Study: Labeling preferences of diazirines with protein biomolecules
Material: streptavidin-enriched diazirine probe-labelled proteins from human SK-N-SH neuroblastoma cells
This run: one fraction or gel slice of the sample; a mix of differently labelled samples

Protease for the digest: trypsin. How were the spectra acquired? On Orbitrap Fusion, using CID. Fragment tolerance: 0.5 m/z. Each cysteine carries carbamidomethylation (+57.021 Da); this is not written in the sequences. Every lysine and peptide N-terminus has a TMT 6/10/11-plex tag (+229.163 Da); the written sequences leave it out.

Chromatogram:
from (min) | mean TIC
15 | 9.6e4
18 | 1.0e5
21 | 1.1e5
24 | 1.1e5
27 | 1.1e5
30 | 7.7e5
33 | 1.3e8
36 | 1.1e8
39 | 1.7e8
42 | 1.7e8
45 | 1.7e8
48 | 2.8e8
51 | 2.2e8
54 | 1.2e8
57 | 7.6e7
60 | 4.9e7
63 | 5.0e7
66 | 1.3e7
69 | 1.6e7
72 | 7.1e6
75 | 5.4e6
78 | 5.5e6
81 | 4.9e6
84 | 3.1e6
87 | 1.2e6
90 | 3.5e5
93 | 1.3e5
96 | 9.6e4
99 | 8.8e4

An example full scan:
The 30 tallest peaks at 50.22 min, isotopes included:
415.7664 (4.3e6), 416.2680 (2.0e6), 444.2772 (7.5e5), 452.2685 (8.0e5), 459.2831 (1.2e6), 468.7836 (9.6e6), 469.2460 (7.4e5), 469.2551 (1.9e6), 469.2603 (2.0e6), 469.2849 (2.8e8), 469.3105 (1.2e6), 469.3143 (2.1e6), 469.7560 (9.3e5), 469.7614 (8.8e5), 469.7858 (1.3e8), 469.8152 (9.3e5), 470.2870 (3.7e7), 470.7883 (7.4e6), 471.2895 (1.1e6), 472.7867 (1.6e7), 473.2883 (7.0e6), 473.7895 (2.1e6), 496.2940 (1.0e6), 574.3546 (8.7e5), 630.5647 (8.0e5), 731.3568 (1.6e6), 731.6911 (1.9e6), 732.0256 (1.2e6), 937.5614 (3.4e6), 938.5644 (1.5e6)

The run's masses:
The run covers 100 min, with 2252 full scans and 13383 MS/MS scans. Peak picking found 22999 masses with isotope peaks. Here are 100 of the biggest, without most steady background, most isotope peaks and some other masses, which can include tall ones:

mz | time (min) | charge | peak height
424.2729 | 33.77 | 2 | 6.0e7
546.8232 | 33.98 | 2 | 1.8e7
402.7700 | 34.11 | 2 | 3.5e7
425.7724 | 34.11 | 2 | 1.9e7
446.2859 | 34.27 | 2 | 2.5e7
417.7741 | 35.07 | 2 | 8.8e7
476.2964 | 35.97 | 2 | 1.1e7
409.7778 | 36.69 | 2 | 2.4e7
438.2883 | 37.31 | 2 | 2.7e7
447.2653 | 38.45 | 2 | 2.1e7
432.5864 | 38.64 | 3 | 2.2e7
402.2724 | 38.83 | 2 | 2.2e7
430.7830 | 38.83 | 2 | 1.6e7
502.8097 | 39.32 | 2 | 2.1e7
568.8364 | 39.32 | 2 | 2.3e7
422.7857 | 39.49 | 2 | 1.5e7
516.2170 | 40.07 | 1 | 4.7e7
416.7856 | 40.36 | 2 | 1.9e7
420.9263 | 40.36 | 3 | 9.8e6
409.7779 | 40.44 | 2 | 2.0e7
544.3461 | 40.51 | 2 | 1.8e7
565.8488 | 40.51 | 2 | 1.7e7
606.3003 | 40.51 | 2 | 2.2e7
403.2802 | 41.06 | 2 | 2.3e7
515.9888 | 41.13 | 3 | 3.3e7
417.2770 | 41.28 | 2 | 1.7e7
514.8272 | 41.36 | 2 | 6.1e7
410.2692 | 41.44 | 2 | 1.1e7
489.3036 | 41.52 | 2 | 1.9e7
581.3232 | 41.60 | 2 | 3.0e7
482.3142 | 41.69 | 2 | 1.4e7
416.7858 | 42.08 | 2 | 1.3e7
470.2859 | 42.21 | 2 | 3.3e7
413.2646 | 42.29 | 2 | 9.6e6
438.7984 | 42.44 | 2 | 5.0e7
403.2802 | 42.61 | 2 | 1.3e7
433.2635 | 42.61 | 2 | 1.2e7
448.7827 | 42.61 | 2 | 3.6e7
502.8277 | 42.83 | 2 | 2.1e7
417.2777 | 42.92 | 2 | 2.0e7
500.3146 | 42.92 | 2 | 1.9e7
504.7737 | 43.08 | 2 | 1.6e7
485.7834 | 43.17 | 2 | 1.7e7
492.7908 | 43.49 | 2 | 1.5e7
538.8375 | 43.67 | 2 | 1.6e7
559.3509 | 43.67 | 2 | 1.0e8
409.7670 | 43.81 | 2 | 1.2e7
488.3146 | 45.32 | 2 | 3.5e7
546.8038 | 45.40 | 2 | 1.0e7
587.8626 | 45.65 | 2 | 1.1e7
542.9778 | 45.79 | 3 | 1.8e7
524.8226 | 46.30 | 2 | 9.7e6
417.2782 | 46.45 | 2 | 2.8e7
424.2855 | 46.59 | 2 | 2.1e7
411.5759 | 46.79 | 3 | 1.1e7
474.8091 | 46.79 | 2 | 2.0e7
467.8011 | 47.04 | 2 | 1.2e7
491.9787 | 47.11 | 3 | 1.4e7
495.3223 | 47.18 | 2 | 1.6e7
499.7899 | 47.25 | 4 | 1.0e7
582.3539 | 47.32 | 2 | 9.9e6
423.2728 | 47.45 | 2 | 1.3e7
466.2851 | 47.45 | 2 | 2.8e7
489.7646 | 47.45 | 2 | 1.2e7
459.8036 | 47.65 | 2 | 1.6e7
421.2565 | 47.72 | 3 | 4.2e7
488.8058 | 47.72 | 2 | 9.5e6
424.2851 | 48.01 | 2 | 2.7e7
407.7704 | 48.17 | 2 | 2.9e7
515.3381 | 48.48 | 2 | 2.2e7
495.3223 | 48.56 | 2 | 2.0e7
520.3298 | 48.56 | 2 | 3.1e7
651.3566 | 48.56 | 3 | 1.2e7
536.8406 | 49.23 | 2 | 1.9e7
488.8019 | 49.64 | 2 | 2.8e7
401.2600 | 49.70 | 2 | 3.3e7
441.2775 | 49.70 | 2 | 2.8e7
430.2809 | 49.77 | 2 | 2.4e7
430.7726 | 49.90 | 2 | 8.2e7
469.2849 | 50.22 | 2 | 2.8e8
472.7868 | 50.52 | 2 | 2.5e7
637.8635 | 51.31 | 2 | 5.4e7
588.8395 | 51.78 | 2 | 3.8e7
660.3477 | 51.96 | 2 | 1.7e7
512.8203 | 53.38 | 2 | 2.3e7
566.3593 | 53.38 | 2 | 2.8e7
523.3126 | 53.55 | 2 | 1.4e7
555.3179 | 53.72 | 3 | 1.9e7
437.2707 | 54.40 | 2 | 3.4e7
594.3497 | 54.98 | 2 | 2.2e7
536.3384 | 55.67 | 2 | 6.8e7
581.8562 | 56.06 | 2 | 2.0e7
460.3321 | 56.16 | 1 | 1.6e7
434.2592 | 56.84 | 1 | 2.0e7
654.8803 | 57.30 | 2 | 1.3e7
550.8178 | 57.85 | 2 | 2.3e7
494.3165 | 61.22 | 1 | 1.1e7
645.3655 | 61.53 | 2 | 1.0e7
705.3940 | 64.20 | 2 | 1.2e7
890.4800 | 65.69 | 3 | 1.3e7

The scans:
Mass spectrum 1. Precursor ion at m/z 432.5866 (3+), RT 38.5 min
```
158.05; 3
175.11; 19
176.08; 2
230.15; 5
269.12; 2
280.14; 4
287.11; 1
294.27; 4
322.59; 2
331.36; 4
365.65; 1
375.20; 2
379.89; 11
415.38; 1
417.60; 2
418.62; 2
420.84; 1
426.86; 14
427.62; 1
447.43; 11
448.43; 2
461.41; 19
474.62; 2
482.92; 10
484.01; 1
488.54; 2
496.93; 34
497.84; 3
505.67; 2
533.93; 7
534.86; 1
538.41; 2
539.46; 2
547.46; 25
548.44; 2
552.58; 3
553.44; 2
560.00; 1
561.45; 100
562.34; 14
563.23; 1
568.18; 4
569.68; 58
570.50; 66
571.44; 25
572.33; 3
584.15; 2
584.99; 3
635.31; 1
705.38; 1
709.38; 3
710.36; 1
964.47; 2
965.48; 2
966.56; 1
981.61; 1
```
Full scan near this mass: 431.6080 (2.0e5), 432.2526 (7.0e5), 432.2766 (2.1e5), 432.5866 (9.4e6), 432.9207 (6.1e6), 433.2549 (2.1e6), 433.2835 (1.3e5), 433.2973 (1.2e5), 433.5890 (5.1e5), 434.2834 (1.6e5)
Best hit: KGNYAER, almost certain, 98%
From: Histone H2A type 1-C (H2AC6, Q93077) (or a close relative)
Peak assignments:
- 158.05: y_1-NH3
- 175.11: y_1
- 294.27: b_1++
- 379.89: b_3++
- 426.86: precursor-H2O+++
- 461.41: b_4++
- 496.93: b_5++
- 538.41: y_4
- 561.45: b_6++
- 709.38: y_6
- 710.36: y_6 isotope

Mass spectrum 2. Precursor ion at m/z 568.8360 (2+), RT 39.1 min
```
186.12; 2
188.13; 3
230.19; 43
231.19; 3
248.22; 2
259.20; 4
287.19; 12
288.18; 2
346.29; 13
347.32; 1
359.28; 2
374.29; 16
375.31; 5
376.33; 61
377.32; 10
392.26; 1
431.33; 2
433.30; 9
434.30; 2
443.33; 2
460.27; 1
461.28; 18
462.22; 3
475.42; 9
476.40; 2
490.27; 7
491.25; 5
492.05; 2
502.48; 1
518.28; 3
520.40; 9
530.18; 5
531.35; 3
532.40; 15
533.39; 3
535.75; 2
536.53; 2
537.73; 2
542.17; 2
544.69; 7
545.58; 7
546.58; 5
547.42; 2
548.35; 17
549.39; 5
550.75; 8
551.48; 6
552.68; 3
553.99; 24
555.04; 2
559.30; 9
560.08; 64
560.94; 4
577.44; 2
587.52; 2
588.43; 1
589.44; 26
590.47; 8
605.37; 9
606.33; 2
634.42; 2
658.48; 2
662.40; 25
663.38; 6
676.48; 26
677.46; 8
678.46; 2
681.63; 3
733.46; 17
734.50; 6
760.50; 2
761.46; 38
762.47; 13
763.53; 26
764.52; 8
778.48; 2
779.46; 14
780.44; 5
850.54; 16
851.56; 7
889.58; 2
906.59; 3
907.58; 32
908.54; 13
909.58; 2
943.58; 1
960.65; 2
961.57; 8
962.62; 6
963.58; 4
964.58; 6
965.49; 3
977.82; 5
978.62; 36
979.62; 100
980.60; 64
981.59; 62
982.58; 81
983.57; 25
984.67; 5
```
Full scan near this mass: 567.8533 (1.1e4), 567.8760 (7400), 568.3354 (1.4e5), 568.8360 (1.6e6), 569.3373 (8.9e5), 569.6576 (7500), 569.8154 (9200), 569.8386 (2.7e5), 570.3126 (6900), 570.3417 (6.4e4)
Best hit: GSSSGGVK, almost certain, 99%
From: Keratin, type II cytoskeletal 1 (KRT1, P04264) (or a close relative), a common contaminant
Peak assignments:
- 259.20: a_1
- 287.19: b_1
- 346.29: a_2
- 359.28: y_1-NH3
- 374.29: b_2
- 375.31: b_2 isotope
- 376.33: y_1
- 377.32: y_1 isotope
- 433.30: a_3
- 443.33: b_3-H2O
- 461.28: b_3
- 462.22: b_3 isotope
- 475.42: y_2
- 476.40: y_2 isotope
- 532.40: y_3
- 533.39: y_3 isotope
- 548.35: b_4
- 549.39: b_4 isotope
- 560.08: precursor-H2O++
- 589.44: y_4
- 590.47: y_4 isotope
- 605.37: b_5
- 606.33: b_5 isotope
- 634.42: a_6
- 658.48: y_5-H2O
- 662.40: b_6
- 663.38: b_6 isotope
- 676.48: y_5
- 677.46: y_5 isotope
- 733.46: a_7
- 761.46: b_7
- 762.47: b_7 isotope
- 763.53: y_6
- 764.52: y_6 isotope
- 850.54: y_7
- 851.56: y_7 isotope

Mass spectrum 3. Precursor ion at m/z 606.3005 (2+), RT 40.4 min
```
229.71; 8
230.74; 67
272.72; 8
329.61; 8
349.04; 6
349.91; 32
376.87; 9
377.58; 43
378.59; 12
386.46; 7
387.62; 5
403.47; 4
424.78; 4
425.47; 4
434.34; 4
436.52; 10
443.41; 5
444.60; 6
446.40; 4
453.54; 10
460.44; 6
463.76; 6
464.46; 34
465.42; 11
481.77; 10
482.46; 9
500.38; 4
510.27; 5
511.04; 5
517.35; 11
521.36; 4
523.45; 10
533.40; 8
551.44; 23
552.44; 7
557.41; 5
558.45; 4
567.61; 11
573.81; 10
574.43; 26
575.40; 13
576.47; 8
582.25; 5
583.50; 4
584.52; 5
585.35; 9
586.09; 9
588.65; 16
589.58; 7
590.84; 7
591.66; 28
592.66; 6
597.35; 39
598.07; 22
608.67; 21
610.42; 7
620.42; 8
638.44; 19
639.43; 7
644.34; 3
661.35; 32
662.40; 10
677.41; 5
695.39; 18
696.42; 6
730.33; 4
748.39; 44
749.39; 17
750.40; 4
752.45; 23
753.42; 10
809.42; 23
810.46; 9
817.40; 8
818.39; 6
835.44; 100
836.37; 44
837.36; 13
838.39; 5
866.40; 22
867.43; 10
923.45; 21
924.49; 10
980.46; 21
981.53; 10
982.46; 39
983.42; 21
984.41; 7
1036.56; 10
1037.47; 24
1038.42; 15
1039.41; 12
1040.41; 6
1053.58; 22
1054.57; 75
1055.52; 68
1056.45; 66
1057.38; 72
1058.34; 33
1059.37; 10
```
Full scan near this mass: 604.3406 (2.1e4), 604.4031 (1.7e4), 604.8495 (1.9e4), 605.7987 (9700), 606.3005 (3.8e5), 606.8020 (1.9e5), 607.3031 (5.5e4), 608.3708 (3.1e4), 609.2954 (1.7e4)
Best hit: FSSSGGGGGGGR, almost certain, 99%
From: Keratin, type I cytoskeletal 9 (KRT9, P35527) (or a close relative), a common contaminant
Peak assignments:
- 230.74: y_6++
- 446.40: b_2-H2O
- 464.46: b_2
- 465.42: b_2 isotope
- 500.38: y_7-NH3
- 517.35: y_7
- 523.45: a_3
- 533.40: b_3-H2O
- 551.44: b_3
- 552.44: b_3 isotope
- 574.43: y_8
- 575.40: y_8 isotope
- 597.35: precursor-H2O++
- 610.42: a_4
- 620.42: b_4-H2O
- 638.44: b_4
- 639.43: b_4 isotope
- 644.34: y_9-NH3
- 661.35: y_9
- 662.40: y_9 isotope
- 677.41: b_5-H2O
- 695.39: b_5
- 696.42: b_5 isotope
- 730.33: y_10-H2O
- 748.39: y_10
- 749.39: y_10 isotope
- 752.45: b_6
- 753.42: b_6 isotope
- 809.42: b_7
- 810.46: b_7 isotope
- 817.40: y_11-H2O
- 835.44: y_11
- 836.37: y_11 isotope
- 866.40: b_8
- 867.43: b_8 isotope
- 923.45: b_9
- 924.49: b_9 isotope
- 980.46: b_10
- 981.53: b_10 isotope
- 1037.47: b_11
- 1038.42: b_11 isotope

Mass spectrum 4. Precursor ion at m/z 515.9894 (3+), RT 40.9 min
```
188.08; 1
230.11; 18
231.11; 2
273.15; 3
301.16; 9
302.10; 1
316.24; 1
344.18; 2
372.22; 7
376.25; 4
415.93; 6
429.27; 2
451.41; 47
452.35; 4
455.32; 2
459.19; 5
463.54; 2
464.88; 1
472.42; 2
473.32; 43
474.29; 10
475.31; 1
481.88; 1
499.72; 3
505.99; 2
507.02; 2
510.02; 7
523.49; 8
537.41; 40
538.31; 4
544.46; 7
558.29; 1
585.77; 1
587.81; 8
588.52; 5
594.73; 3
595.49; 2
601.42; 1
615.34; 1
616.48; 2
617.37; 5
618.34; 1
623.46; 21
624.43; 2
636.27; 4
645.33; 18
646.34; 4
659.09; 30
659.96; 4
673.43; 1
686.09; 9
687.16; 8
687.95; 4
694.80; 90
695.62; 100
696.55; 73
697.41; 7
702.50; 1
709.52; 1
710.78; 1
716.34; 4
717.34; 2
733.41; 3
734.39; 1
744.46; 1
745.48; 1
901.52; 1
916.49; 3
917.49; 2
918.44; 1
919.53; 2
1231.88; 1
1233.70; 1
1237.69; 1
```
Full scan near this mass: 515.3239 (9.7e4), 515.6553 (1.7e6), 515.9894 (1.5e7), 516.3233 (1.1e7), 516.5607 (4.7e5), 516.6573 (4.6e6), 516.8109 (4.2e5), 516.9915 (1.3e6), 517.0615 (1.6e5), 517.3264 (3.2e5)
Best hit: AASGEAKPK, almost certain, 99%
From: Histone H1.2 (H1-2, P16403) (or a close relative)
Peak assignments:
- 230.11: b_3++
- 273.15: a_1
- 301.16: b_1
- 372.22: b_2
- 376.25: y_1
- 451.41: y_4++
- 459.19: b_3
- 473.32: y_2
- 474.29: y_2 isotope
- 510.02: precursor-H2O+++
- 537.41: b_7++
- 544.46: y_6++
- 587.81: y_7++
- 623.46: y_8++
- 645.33: b_5
- 646.34: b_5 isotope
- 716.34: b_6
- 717.34: b_6 isotope

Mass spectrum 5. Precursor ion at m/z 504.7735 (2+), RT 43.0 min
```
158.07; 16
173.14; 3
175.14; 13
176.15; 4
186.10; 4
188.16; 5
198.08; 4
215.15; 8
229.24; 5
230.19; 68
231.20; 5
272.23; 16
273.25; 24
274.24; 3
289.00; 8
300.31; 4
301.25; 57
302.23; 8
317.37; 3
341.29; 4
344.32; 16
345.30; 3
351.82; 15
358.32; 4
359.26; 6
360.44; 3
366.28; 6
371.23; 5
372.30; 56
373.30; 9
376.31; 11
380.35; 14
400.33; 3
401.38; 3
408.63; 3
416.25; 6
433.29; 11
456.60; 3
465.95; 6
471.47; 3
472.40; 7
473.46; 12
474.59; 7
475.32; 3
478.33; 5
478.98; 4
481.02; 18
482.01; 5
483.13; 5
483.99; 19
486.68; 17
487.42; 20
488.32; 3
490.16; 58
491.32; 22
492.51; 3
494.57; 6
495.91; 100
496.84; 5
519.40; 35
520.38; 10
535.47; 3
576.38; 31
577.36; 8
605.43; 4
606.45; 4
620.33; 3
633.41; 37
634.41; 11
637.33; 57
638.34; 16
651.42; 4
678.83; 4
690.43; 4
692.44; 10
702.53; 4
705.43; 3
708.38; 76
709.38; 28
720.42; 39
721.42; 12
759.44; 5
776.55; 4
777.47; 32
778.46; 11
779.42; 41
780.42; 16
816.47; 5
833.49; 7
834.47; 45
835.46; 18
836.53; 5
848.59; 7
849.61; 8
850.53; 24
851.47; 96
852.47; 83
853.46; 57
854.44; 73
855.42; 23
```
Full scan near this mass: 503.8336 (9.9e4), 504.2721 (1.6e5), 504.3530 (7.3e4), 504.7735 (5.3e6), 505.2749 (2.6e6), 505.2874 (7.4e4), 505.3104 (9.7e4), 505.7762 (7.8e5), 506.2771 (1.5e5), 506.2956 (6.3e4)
Best hit: AAFGGSGGR, almost certain, 99%
From: Keratin, type II cytoskeletal 2 epidermal (KRT2, P35908) (or a close relative), a common contaminant
Peak assignments:
- 175.14: y_1
- 215.15: y_2-NH3
- 272.23: y_3-NH3
- 273.25: a_1
- 301.25: b_1
- 344.32: a_2
- 358.32: y_4-H2O
- 372.30: b_2
- 373.30: b_2 isotope
- 376.31: y_4
- 416.25: y_5-NH3
- 433.29: y_5
- 490.16: y_6
- 495.91: precursor-H2O++
- 519.40: b_3
- 520.38: b_3 isotope
- 576.38: b_4
- 577.36: b_4 isotope
- 605.43: a_5
- 620.33: y_7-NH3
- 633.41: b_5
- 634.41: b_5 isotope
- 637.33: y_7
- 638.34: y_7 isotope
- 690.43: y_8-H2O
- 692.44: a_6
- 708.38: y_8
- 709.38: y_8 isotope
- 720.42: b_6
- 721.42: b_6 isotope
- 759.44: b_7-H2O
- 777.47: b_7
- 778.46: b_7 isotope
- 816.47: b_8-H2O
- 834.47: b_8
- 835.46: b_8 isotope

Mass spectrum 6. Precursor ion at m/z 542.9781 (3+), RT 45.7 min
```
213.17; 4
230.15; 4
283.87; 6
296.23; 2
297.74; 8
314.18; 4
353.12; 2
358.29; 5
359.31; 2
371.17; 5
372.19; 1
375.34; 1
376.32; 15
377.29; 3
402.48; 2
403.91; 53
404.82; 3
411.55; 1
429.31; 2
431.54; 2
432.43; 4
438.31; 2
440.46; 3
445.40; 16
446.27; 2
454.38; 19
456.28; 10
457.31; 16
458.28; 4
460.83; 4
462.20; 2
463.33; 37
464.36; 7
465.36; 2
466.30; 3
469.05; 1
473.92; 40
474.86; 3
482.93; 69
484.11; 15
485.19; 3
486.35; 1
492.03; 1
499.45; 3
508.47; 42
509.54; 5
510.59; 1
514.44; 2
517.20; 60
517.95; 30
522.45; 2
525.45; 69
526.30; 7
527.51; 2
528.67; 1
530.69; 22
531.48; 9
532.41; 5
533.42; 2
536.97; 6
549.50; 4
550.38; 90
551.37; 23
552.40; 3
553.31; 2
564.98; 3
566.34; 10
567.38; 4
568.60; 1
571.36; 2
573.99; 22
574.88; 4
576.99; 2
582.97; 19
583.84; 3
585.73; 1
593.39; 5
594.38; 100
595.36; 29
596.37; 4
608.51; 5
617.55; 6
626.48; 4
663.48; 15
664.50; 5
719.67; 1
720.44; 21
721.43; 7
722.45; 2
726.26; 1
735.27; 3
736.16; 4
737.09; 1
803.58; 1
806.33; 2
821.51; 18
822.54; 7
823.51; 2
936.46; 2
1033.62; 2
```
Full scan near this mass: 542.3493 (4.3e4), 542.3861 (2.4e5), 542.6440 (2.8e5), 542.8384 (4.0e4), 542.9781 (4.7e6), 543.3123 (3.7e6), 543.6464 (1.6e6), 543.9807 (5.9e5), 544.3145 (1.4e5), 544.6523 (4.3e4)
Best hit: QVHPDTGISSK, almost certain, 99%
From: Histone H2B type 1-L (H2BC13, Q99880) (or a close relative)
Peak assignments:
- 297.74: b_3++
- 376.32: y_1
- 377.29: y_1 isotope
- 403.91: b_5++
- 445.40: b_6-H2O++ or y_2-H2O
- 454.38: b_6++
- 457.31: b_2
- 458.28: b_2 isotope
- 463.33: y_2
- 464.36: y_2 isotope
- 473.92: b_7-H2O++
- 482.93: b_7++
- 508.47: y_8-H2O++
- 517.20: y_8++
- 550.38: y_3
- 551.37: y_3 isotope
- 566.34: a_3
- 573.99: b_9-H2O++
- 582.97: b_9++
- 594.38: b_3
- 595.36: b_3 isotope
- 663.48: y_4
- 664.50: y_4 isotope
- 720.44: y_5
- 721.43: y_5 isotope
- 821.51: y_6
- 822.54: y_6 isotope
- 1033.62: y_8

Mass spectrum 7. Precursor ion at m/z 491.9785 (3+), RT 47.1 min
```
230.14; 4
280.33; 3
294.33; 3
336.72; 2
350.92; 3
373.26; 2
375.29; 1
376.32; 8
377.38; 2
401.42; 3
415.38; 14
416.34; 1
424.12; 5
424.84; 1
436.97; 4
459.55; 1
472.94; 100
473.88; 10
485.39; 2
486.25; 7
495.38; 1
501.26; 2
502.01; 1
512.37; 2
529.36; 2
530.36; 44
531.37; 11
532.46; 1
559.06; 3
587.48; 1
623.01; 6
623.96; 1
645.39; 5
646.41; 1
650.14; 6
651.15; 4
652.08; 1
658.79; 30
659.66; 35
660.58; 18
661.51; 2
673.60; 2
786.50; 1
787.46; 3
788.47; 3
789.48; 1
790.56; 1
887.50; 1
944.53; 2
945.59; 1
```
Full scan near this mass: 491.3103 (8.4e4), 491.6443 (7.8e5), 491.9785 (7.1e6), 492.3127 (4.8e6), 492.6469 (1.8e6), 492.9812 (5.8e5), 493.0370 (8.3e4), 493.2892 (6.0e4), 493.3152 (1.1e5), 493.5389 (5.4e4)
Best hit: KLEDGPK, almost certain, 99%
From: Elongation factor 1-alpha 1 (EEF1A1, P68104) (or a close relative)
Peak assignments:
- 294.33: b_1++
- 350.92: b_2++
- 376.32: y_1
- 377.38: y_1 isotope
- 415.38: b_3++
- 472.94: b_4++
- 530.36: y_3
- 531.37: y_3 isotope
- 645.39: y_4
- 646.41: y_4 isotope
- 887.50: y_6
- 944.53: b_4
- 945.59: b_4 isotope

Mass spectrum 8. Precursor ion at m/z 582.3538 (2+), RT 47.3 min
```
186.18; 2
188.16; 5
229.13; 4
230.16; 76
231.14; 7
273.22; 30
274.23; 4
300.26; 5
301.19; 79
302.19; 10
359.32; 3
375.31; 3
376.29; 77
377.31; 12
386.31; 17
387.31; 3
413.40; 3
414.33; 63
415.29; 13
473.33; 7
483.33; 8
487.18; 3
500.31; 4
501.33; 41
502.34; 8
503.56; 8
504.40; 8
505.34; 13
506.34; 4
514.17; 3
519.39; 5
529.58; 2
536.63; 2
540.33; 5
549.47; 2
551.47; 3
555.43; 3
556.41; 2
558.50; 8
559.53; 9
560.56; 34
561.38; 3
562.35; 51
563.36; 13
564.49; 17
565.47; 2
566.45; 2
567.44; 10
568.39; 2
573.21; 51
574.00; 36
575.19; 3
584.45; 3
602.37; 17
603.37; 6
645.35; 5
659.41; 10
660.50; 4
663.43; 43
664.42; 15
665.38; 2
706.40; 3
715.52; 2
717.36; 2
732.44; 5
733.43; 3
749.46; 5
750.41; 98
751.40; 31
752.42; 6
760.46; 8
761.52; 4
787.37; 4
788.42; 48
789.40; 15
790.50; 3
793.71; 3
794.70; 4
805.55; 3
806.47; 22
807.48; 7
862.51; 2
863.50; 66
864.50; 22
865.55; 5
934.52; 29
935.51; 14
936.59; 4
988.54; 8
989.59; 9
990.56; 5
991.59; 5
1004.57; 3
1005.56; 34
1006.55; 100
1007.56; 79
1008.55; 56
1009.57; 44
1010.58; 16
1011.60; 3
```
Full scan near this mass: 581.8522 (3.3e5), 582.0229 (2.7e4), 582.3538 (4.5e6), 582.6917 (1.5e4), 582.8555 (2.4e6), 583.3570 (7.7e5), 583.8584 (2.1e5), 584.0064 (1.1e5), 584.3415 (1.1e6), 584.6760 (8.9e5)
Best hit: ALSTGEK, almost certain, 99%
From: Peptidyl-prolyl cis-trans isomerase A (PPIA, P62937) (or a close relative)
Peak assignments:
- 273.22: a_1
- 301.19: b_1
- 359.32: y_1-NH3
- 376.29: y_1
- 377.31: y_1 isotope
- 386.31: a_2
- 414.33: b_2
- 415.29: b_2 isotope
- 473.33: a_3
- 483.33: b_3-H2O
- 501.33: b_3
- 502.34: b_3 isotope
- 505.34: y_2
- 506.34: y_2 isotope
- 562.35: y_3
- 563.36: y_3 isotope
- 573.21: precursor-H2O++
- 584.45: b_4-H2O
- 602.37: b_4
- 603.37: b_4 isotope
- 645.35: y_4-H2O
- 659.41: b_5
- 660.50: b_5 isotope
- 663.43: y_4
- 664.42: y_4 isotope
- 732.44: y_5-H2O
- 750.41: y_5
- 751.40: y_5 isotope
- 760.46: a_6
- 788.42: b_6
- 789.40: b_6 isotope
- 863.50: y_6
- 864.50: y_6 isotope

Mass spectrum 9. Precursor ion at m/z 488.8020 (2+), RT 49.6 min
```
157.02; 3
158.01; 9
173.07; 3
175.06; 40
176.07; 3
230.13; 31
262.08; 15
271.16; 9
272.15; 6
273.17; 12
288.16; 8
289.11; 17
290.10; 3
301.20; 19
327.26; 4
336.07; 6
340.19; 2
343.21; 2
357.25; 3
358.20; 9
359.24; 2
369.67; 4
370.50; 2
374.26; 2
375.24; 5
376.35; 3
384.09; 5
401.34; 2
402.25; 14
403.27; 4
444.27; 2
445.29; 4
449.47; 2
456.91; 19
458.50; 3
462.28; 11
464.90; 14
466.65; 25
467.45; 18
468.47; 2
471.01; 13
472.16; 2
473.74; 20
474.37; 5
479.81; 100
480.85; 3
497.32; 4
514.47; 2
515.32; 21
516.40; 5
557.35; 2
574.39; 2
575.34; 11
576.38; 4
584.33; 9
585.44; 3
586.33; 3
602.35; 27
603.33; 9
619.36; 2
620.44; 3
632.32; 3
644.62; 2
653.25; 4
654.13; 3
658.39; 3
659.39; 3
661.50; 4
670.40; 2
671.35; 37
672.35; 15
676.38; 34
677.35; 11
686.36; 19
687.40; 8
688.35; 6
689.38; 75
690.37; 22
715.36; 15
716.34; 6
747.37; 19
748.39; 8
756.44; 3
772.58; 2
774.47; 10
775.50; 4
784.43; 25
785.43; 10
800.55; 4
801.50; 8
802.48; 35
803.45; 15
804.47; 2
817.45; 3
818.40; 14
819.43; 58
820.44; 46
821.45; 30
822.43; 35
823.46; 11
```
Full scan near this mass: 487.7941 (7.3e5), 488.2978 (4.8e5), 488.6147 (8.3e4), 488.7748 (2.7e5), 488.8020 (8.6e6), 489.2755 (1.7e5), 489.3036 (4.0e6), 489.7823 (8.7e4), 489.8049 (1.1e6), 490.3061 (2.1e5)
Best hit: ATLSSIR, almost certain, 99%
From: Large ribosomal subunit protein eL28 (RPL28, P46779)
Peak assignments:
- 175.06: y_1
- 271.16: y_2-NH3
- 273.17: a_1
- 288.16: y_2
- 301.20: b_1
- 357.25: y_3-H2O
- 358.20: y_3-NH3
- 359.24: y_3-NH3 isotope
- 374.26: a_2
- 375.24: y_3
- 402.25: b_2
- 403.27: b_2 isotope
- 444.27: y_4-H2O
- 462.28: y_4
- 479.81: precursor-H2O++
- 497.32: b_3-H2O
- 515.32: b_3
- 516.40: b_3 isotope
- 557.35: y_5-H2O
- 575.34: y_5
- 576.38: y_5 isotope
- 584.33: b_4-H2O
- 585.44: b_4-H2O isotope
- 602.35: b_4
- 603.33: b_4 isotope
- 658.39: y_6-H2O
- 659.39: y_6-NH3
- 671.35: b_5-H2O
- 672.35: b_5-H2O isotope
- 676.38: y_6
- 677.35: y_6 isotope
- 689.38: b_5
- 690.37: b_5 isotope
- 774.47: a_6
- 784.43: b_6-H2O
- 785.43: b_6-H2O isotope
- 802.48: b_6
- 803.45: b_6 isotope

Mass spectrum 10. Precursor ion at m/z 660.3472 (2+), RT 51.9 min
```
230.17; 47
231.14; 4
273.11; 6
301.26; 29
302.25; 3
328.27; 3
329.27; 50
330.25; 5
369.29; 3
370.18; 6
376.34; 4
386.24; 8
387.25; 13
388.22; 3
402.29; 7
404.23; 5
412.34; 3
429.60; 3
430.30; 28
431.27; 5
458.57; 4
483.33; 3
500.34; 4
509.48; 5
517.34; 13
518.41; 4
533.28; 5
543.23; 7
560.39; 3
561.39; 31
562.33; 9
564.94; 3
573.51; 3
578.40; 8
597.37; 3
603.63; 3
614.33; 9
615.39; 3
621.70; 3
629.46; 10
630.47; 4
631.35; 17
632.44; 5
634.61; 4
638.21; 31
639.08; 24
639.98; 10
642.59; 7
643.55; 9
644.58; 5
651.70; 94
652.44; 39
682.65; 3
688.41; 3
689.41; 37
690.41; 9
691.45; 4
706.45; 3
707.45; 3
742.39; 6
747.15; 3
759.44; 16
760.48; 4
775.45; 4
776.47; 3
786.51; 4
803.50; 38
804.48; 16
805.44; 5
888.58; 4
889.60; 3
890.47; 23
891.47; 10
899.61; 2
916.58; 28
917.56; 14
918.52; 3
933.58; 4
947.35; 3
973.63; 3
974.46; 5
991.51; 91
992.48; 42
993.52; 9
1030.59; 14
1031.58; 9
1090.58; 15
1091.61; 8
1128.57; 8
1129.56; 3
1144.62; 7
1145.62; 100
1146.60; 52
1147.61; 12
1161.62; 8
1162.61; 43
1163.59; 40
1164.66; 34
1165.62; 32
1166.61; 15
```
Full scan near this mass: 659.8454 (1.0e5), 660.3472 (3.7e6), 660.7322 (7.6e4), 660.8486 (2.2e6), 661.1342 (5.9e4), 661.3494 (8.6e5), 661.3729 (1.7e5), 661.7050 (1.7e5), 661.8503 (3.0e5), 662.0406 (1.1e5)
Best hit: VTMQNLNDR, almost certain, 99%
From: Keratin, type I cytoskeletal 10 (KRT10, P13645) (or a close relative), a common contaminant
Peak assignments:
- 301.26: a_1
- 329.27: b_1
- 386.24: y_3-H2O
- 387.25: y_3-NH3
- 388.22: y_3-NH3 isotope
- 402.29: a_2
- 404.23: y_3
- 412.34: b_2-H2O
- 430.30: b_2
- 431.27: b_2 isotope
- 500.34: y_4-NH3
- 517.34: y_4
- 518.41: y_4 isotope
- 533.28: a_3
- 561.39: b_3
- 562.33: b_3 isotope
- 614.33: y_5-NH3
- 615.39: y_5-NH3 isotope
- 631.35: y_5
- 632.44: y_5 isotope
- 651.70: precursor-H2O++
- 689.41: b_4
- 690.41: b_4 isotope
- 742.39: y_6-NH3
- 759.44: y_6
- 760.48: y_6 isotope
- 775.45: a_5
- 786.51: b_5-NH3
- 803.50: b_5
- 804.48: b_5 isotope
- 888.58: a_6
- 890.47: y_7
- 891.47: y_7 isotope
- 899.61: b_6-NH3
- 916.58: b_6
- 917.56: b_6 isotope
- 974.46: y_8-NH3
- 991.51: y_8
- 992.48: y_8 isotope
- 1030.59: b_7
- 1031.58: b_7 isotope
- 1128.57: b_8-NH3
- 1129.56: b_8-NH3 isotope
- 1145.62: b_8
- 1146.60: b_8 isotope

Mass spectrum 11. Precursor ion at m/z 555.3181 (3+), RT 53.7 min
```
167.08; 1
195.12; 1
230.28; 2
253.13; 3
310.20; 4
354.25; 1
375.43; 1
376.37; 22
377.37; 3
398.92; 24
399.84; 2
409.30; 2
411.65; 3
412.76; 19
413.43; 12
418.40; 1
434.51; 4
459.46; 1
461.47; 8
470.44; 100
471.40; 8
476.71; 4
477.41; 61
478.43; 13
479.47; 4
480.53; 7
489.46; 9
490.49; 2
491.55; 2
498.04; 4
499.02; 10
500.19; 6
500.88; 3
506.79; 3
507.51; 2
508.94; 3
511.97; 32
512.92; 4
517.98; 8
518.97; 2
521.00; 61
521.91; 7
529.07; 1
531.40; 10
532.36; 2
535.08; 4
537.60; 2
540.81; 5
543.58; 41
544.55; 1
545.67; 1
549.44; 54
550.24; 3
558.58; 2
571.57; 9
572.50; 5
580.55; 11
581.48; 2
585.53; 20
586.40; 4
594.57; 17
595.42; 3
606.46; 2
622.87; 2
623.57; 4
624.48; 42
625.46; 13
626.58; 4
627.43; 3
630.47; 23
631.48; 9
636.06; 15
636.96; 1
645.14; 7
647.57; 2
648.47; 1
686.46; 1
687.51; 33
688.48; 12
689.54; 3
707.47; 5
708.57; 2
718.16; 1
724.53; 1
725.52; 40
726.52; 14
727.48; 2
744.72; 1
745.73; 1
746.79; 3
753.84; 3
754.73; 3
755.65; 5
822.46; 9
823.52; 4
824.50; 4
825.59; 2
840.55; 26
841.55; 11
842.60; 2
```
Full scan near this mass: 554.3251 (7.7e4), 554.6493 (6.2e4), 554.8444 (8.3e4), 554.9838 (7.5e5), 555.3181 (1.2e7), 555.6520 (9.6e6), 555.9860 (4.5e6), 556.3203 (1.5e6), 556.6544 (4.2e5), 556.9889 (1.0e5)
Best hit: STLVGHDTFTK, almost certain, 99%
From: Streptavidin (P22629, Streptomyces avidinii), a common contaminant
Peak assignments:
- 376.37: y_1
- 377.37: y_1 isotope
- 412.76: b_6++
- 461.47: b_7-H2O++
- 470.44: b_7++
- 477.41: y_2
- 478.43: y_2 isotope
- 489.46: y_6++
- 511.97: b_8-H2O++
- 517.98: y_7++
- 521.00: b_8++
- 531.40: b_3
- 532.36: b_3 isotope
- 549.44: precursor-H2O+++
- 585.53: b_9-H2O++
- 594.57: b_9++
- 606.46: y_3-H2O
- 624.48: y_3
- 625.46: y_3 isotope
- 630.47: b_4
- 631.48: b_4 isotope
- 636.06: b_10-H2O++
- 687.51: b_5
- 688.48: b_5 isotope
- 707.47: y_4-H2O
- 725.52: y_4
- 726.52: y_4 isotope
- 824.50: b_6
- 825.59: b_6 isotope
- 840.55: y_5
- 841.55: y_5 isotope

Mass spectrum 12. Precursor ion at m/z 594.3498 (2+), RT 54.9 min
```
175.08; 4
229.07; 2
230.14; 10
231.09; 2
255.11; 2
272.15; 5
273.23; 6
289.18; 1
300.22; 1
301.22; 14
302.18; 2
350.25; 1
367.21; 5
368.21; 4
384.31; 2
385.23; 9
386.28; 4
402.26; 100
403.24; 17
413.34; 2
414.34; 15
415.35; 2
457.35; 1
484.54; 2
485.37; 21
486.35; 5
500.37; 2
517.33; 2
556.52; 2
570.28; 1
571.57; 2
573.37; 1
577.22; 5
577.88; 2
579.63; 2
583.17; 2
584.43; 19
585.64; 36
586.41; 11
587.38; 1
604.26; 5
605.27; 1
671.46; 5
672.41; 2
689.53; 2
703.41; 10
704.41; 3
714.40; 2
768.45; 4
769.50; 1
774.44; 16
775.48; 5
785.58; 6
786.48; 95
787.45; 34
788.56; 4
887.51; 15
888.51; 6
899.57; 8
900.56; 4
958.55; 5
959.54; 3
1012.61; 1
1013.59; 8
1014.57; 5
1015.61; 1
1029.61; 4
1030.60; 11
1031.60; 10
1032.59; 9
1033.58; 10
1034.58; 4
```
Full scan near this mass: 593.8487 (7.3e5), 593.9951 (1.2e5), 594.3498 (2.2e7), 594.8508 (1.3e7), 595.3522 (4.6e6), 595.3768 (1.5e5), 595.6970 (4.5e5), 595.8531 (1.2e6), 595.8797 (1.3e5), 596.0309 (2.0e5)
Best hit: ALAVSDLNR, almost certain, 99%
From: Pyruvate carboxylase, mitochondrial (PC, P11498)
Peak assignments:
- 175.08: y_1
- 272.15: y_2-NH3
- 273.23: a_1
- 289.18: y_2
- 301.22: b_1
- 385.23: y_3-NH3
- 402.26: y_3
- 403.24: y_3 isotope
- 414.34: b_2
- 415.35: b_2 isotope
- 485.37: b_3
- 486.35: b_3 isotope
- 517.33: y_4
- 584.43: b_4
- 585.64: precursor-H2O++
- 604.26: y_5
- 605.27: y_5 isotope
- 671.46: b_5
- 672.41: b_5 isotope
- 703.41: y_6
- 704.41: y_6 isotope
- 768.45: b_6-H2O
- 769.50: b_6-H2O isotope
- 774.44: y_7
- 775.48: y_7 isotope
- 786.48: b_6
- 787.45: b_6 isotope
- 887.51: y_8
- 888.51: y_8 isotope
- 899.57: b_7
- 900.56: b_7 isotope
- 1013.59: b_8
- 1014.57: b_8 isotope

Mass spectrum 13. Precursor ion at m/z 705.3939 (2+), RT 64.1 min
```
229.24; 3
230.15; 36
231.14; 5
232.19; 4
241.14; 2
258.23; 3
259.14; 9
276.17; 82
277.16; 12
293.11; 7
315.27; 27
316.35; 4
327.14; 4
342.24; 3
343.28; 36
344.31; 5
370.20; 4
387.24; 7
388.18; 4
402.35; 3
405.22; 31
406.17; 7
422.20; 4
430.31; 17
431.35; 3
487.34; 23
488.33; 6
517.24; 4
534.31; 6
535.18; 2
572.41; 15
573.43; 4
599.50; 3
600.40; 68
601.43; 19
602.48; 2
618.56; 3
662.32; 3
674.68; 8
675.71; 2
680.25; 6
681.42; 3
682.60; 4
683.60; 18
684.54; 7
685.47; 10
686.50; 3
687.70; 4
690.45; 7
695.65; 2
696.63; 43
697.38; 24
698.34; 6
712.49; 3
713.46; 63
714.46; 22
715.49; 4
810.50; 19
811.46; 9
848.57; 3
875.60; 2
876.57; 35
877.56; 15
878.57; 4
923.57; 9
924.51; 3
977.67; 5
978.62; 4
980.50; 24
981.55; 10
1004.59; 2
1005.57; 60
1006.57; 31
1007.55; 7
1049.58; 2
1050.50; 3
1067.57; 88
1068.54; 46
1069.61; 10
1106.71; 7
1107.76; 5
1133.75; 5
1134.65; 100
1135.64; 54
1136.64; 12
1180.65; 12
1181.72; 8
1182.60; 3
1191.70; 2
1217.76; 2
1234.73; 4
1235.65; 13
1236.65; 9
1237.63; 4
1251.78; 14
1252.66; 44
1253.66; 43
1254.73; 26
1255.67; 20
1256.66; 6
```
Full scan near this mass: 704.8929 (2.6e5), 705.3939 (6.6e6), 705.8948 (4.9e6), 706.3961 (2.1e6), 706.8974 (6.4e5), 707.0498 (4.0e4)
Best hit: ISGLIYEETR, almost certain, 99%
From: Histone H4 (H4C1, P62805)
Peak assignments:
- 258.23: y_2-H2O
- 259.14: y_2-NH3
- 276.17: y_2
- 315.27: a_1
- 343.28: b_1
- 387.24: y_3-H2O
- 402.35: a_2
- 405.22: y_3
- 406.17: y_3 isotope
- 430.31: b_2
- 431.35: b_2 isotope
- 487.34: b_3
- 488.33: b_3 isotope
- 517.24: y_4-NH3
- 534.31: y_4
- 535.18: y_4 isotope
- 572.41: a_4
- 600.40: b_4
- 601.43: b_4 isotope
- 685.47: a_5
- 696.63: precursor-H2O++
- 697.38: y_5
- 698.34: y_5 isotope
- 713.46: b_5
- 714.46: b_5 isotope
- 810.50: y_6
- 811.46: y_6 isotope
- 848.57: a_6
- 876.57: b_6
- 877.56: b_6 isotope
- 923.57: y_7
- 924.51: y_7 isotope
- 980.50: y_8
- 981.55: y_8 isotope
- 1005.57: b_7
- 1006.57: b_7 isotope
- 1049.58: y_9-H2O
- 1050.50: y_9-NH3
- 1067.57: y_9
- 1068.54: y_9 isotope
- 1134.65: b_8
- 1135.64: b_8 isotope
- 1217.76: b_9-H2O
- 1235.65: b_9
- 1236.65: b_9 isotope

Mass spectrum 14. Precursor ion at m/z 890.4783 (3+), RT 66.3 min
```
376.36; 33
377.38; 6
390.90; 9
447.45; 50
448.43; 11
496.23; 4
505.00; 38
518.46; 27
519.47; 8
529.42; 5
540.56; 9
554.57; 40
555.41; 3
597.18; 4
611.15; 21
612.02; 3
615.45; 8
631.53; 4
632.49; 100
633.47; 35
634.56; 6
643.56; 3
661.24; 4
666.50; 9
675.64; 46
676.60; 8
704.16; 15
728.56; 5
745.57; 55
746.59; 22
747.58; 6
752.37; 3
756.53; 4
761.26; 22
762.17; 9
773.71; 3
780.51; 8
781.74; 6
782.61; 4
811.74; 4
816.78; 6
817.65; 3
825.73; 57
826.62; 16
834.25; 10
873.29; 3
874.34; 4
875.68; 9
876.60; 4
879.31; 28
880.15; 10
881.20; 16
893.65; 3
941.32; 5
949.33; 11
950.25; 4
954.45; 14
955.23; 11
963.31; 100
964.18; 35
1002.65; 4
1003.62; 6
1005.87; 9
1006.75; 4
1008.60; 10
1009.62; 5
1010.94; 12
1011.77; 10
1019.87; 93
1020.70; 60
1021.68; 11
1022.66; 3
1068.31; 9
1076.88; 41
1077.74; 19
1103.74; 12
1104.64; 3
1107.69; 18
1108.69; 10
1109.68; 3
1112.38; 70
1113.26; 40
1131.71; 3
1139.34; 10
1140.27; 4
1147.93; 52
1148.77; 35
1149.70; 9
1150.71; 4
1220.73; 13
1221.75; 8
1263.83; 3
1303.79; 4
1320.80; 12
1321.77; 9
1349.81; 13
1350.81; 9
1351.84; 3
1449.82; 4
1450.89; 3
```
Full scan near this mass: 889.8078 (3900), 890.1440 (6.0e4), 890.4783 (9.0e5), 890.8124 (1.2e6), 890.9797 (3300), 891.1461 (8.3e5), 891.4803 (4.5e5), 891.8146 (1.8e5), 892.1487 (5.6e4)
Best hit: LGEHNIDVLEGNEQFINAAK, almost certain, 99%
From: Trypsin (P00761, Sus scrofa), a common contaminant
Peak assignments:
- 376.36: y_1
- 377.38: y_1 isotope
- 390.90: b_5++
- 447.45: y_2
- 448.43: y_2 isotope
- 505.00: b_7++
- 518.46: y_3
- 519.47: y_3 isotope
- 529.42: b_3
- 554.57: b_8++
- 611.15: b_9++
- 615.45: y_4-NH3
- 632.49: y_4
- 633.47: y_4 isotope
- 666.50: b_4
- 675.64: b_10++
- 704.16: b_11++
- 728.56: y_5-NH3
- 745.57: y_5
- 746.59: y_5 isotope
- 761.26: b_12++
- 780.51: b_5
- 825.73: b_13++
- 875.68: y_6-NH3 or b_6-H2O
- 893.65: b_6
- 963.31: b_15++
- 1003.62: y_7-NH3
- 1008.60: b_7
- 1009.62: b_7 isotope
- 1019.87: b_16++
- 1020.70: y_7
- 1021.68: y_7 isotope
- 1076.88: b_17++
- 1107.69: b_8
- 1108.69: b_8 isotope
- 1112.38: b_18++
- 1131.71: y_8-H2O
- 1147.93: b_19++
- 1149.70: y_8
- 1150.71: y_8 isotope
- 1220.73: b_9
- 1221.75: b_9 isotope
- 1263.83: y_9
- 1303.79: y_10-NH3
- 1320.80: y_10
- 1321.77: y_10 isotope
- 1349.81: b_10
- 1350.81: b_10 isotope
- 1449.82: y_11
- 1450.89: y_11 isotope

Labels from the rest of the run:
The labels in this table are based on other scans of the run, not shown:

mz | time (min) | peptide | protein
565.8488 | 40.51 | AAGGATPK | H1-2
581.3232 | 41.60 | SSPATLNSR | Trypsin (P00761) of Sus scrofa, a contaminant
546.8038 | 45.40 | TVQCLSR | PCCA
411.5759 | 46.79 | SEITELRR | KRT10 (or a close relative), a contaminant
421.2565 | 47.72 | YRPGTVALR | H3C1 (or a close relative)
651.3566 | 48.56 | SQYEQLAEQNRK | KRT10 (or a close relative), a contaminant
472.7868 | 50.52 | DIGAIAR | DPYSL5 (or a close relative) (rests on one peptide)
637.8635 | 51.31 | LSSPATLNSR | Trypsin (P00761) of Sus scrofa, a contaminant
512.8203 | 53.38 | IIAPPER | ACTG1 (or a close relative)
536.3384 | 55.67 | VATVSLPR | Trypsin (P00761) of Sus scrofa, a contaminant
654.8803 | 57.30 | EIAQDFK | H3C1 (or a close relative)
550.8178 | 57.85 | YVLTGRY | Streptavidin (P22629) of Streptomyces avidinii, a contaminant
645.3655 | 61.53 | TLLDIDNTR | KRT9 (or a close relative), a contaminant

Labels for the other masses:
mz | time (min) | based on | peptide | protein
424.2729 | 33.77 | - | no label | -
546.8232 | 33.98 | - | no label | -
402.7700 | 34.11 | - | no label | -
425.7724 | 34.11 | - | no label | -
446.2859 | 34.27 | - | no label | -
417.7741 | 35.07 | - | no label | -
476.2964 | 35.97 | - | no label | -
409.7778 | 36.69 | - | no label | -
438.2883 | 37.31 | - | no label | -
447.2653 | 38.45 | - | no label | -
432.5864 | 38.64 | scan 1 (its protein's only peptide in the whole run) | KGNYAER | H2AC6 (or a close relative) (rests on one peptide)
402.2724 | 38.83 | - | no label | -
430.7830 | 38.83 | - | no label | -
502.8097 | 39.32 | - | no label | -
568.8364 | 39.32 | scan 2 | GSSSGGVK | KRT1 (or a close relative), a contaminant
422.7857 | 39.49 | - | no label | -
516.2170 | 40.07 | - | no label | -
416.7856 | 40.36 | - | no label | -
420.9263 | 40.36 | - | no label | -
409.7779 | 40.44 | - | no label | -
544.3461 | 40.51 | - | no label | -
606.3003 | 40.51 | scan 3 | FSSSGGGGGGGR | KRT9 (or a close relative), a contaminant
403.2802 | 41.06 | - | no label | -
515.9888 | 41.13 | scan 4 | AASGEAKPK | H1-2 (or a close relative)
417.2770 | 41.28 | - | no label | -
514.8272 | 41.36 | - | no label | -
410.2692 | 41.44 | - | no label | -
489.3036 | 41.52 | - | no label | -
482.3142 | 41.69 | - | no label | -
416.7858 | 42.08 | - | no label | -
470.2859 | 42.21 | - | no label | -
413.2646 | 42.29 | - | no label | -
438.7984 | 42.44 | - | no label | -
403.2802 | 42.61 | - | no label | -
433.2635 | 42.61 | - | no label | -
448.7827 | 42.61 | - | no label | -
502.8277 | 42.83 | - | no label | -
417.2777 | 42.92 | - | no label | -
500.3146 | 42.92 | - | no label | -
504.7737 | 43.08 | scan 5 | AAFGGSGGR | KRT2 (or a close relative), a contaminant
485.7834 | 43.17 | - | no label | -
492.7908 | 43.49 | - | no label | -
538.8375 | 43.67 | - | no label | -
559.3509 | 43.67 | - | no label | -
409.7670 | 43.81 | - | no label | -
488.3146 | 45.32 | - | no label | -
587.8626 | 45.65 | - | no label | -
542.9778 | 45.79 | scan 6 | QVHPDTGISSK | H2BC13 (or a close relative)
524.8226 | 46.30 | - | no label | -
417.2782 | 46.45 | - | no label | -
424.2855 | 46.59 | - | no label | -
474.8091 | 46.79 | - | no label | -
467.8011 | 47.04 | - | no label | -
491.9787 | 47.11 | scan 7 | KLEDGPK | EEF1A1 (or a close relative)
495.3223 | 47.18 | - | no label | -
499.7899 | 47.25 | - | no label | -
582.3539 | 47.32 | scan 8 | ALSTGEK | PPIA (or a close relative)
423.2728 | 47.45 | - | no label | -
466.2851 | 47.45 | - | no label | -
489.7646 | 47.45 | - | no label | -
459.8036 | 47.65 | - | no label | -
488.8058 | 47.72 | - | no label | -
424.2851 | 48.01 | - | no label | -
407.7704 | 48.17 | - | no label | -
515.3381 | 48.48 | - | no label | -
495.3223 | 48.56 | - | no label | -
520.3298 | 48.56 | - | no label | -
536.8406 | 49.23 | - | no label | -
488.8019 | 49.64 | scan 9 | ATLSSIR | RPL28
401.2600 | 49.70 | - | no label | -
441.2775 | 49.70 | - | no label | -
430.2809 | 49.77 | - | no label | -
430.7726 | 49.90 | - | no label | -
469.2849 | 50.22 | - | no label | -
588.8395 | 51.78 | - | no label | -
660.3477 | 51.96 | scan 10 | VTMQNLNDR | KRT10 (or a close relative), a contaminant
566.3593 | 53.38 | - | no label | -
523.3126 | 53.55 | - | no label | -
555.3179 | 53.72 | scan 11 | STLVGHDTFTK | Streptavidin (P22629) of Streptomyces avidinii, a contaminant
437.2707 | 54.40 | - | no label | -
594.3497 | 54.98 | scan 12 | ALAVSDLNR | PC
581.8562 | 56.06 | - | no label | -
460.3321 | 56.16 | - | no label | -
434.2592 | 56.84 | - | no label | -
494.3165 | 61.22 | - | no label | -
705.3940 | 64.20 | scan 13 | ISGLIYEETR | H4C1
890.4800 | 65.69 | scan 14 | LGEHNIDVLEGNEQFINAAK | Trypsin (P00761) of Sus scrofa, a contaminant

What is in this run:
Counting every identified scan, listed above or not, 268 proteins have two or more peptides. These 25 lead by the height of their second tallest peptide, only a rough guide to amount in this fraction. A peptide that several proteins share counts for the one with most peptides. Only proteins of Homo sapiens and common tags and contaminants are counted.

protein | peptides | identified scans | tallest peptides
Trypsin (P00761, Sus scrofa), a common contaminant | 13 | 101 | 6.8e7 5.4e7 3.0e7
Histone H3.1 (H3C1, P68431) (or a close relative) | 10 | 26 | 4.2e7 3.2e7 1.3e7
Streptavidin (P22629, Streptomyces avidinii), a common contaminant | 15 | 99 | 2.3e7 1.9e7 6.4e6
Histone H1.2 (H1-2, P16403) | 9 | 25 | 3.3e7 1.7e7 5.2e6
Keratin, type I cytoskeletal 10 (KRT10, P13645), a common contaminant | 28 | 92 | 1.7e7 1.2e7 1.1e7
Keratin, type I cytoskeletal 9 (KRT9, P35527), a common contaminant | 24 | 69 | 2.2e7 1.0e7 5.0e6
Keratin, type II cytoskeletal 1 (KRT1, P04264), a common contaminant | 46 | 123 | 2.3e7 9.4e6 8.4e6
Histone H2B type 1-L (H2BC13, Q99880) (or a close relative) | 13 | 42 | 1.8e7 9.1e6 7.7e6
Propionyl-CoA carboxylase alpha chain, mitochondrial (PCCA, P05165) | 18 | 41 | 1.0e7 8.0e6 4.9e6
Glyceraldehyde-3-phosphate dehydrogenase (GAPDH, P04406) | 13 | 38 | 7.9e6 6.7e6 5.3e6
Keratin, type II cytoskeletal 2 epidermal (KRT2, P35908), a common contaminant | 26 | 72 | 1.6e7 6.5e6 5.1e6
Actin, cytoplasmic 2 (ACTG1, P63261) (or a close relative) | 27 | 67 | 2.3e7 6.2e6 6.1e6
Heat shock cognate 71 kDa protein (HSPA8, P11142) | 16 | 40 | 7.6e6 5.9e6 3.2e6
Histone H4 (H4C1, P62805) | 8 | 22 | 1.2e7 4.9e6 1.4e6
Large ribosomal subunit protein eL34 (RPL34, P49207) | 5 | 19 | 5.3e6 4.3e6 1.1e6
60 kDa heat shock protein, mitochondrial (HSPD1, P10809) | 13 | 27 | 4.8e6 4.0e6 1.6e6
Elongation factor 1-alpha 1 (EEF1A1, P68104) (or a close relative) | 14 | 27 | 1.4e7 3.4e6 2.2e6
Methylcrotonoyl-CoA carboxylase subunit alpha, mitochondrial (MCCC1, Q96RQ3) | 14 | 39 | 4.0e6 3.2e6 2.3e6
Large ribosomal subunit protein eL29 (RPL29, P47914) | 5 | 14 | 4.3e6 3.2e6 1.4e6
Elongation factor 2 (EEF2, P13639) | 12 | 23 | 4.1e6 3.1e6 2.0e6
Large ribosomal subunit protein uL2 (RPL8, P62917) | 4 | 8 | 7.4e6 3.0e6 1.0e6
Pyruvate carboxylase, mitochondrial (PC, P11498) | 30 | 75 | 2.2e7 2.7e6 1.0e6
Vimentin (VIM, P08670) | 22 | 43 | 5.3e6 2.5e6 1.5e6
Keratin, type I cytoskeletal 14 (KRT14, P02533), a common contaminant | 14 | 31 | 7.1e6 2.5e6 1.9e6
Peptidyl-prolyl cis-trans isomerase A (PPIA, P62937) | 9 | 21 | 9.9e6 2.5e6 1.8e6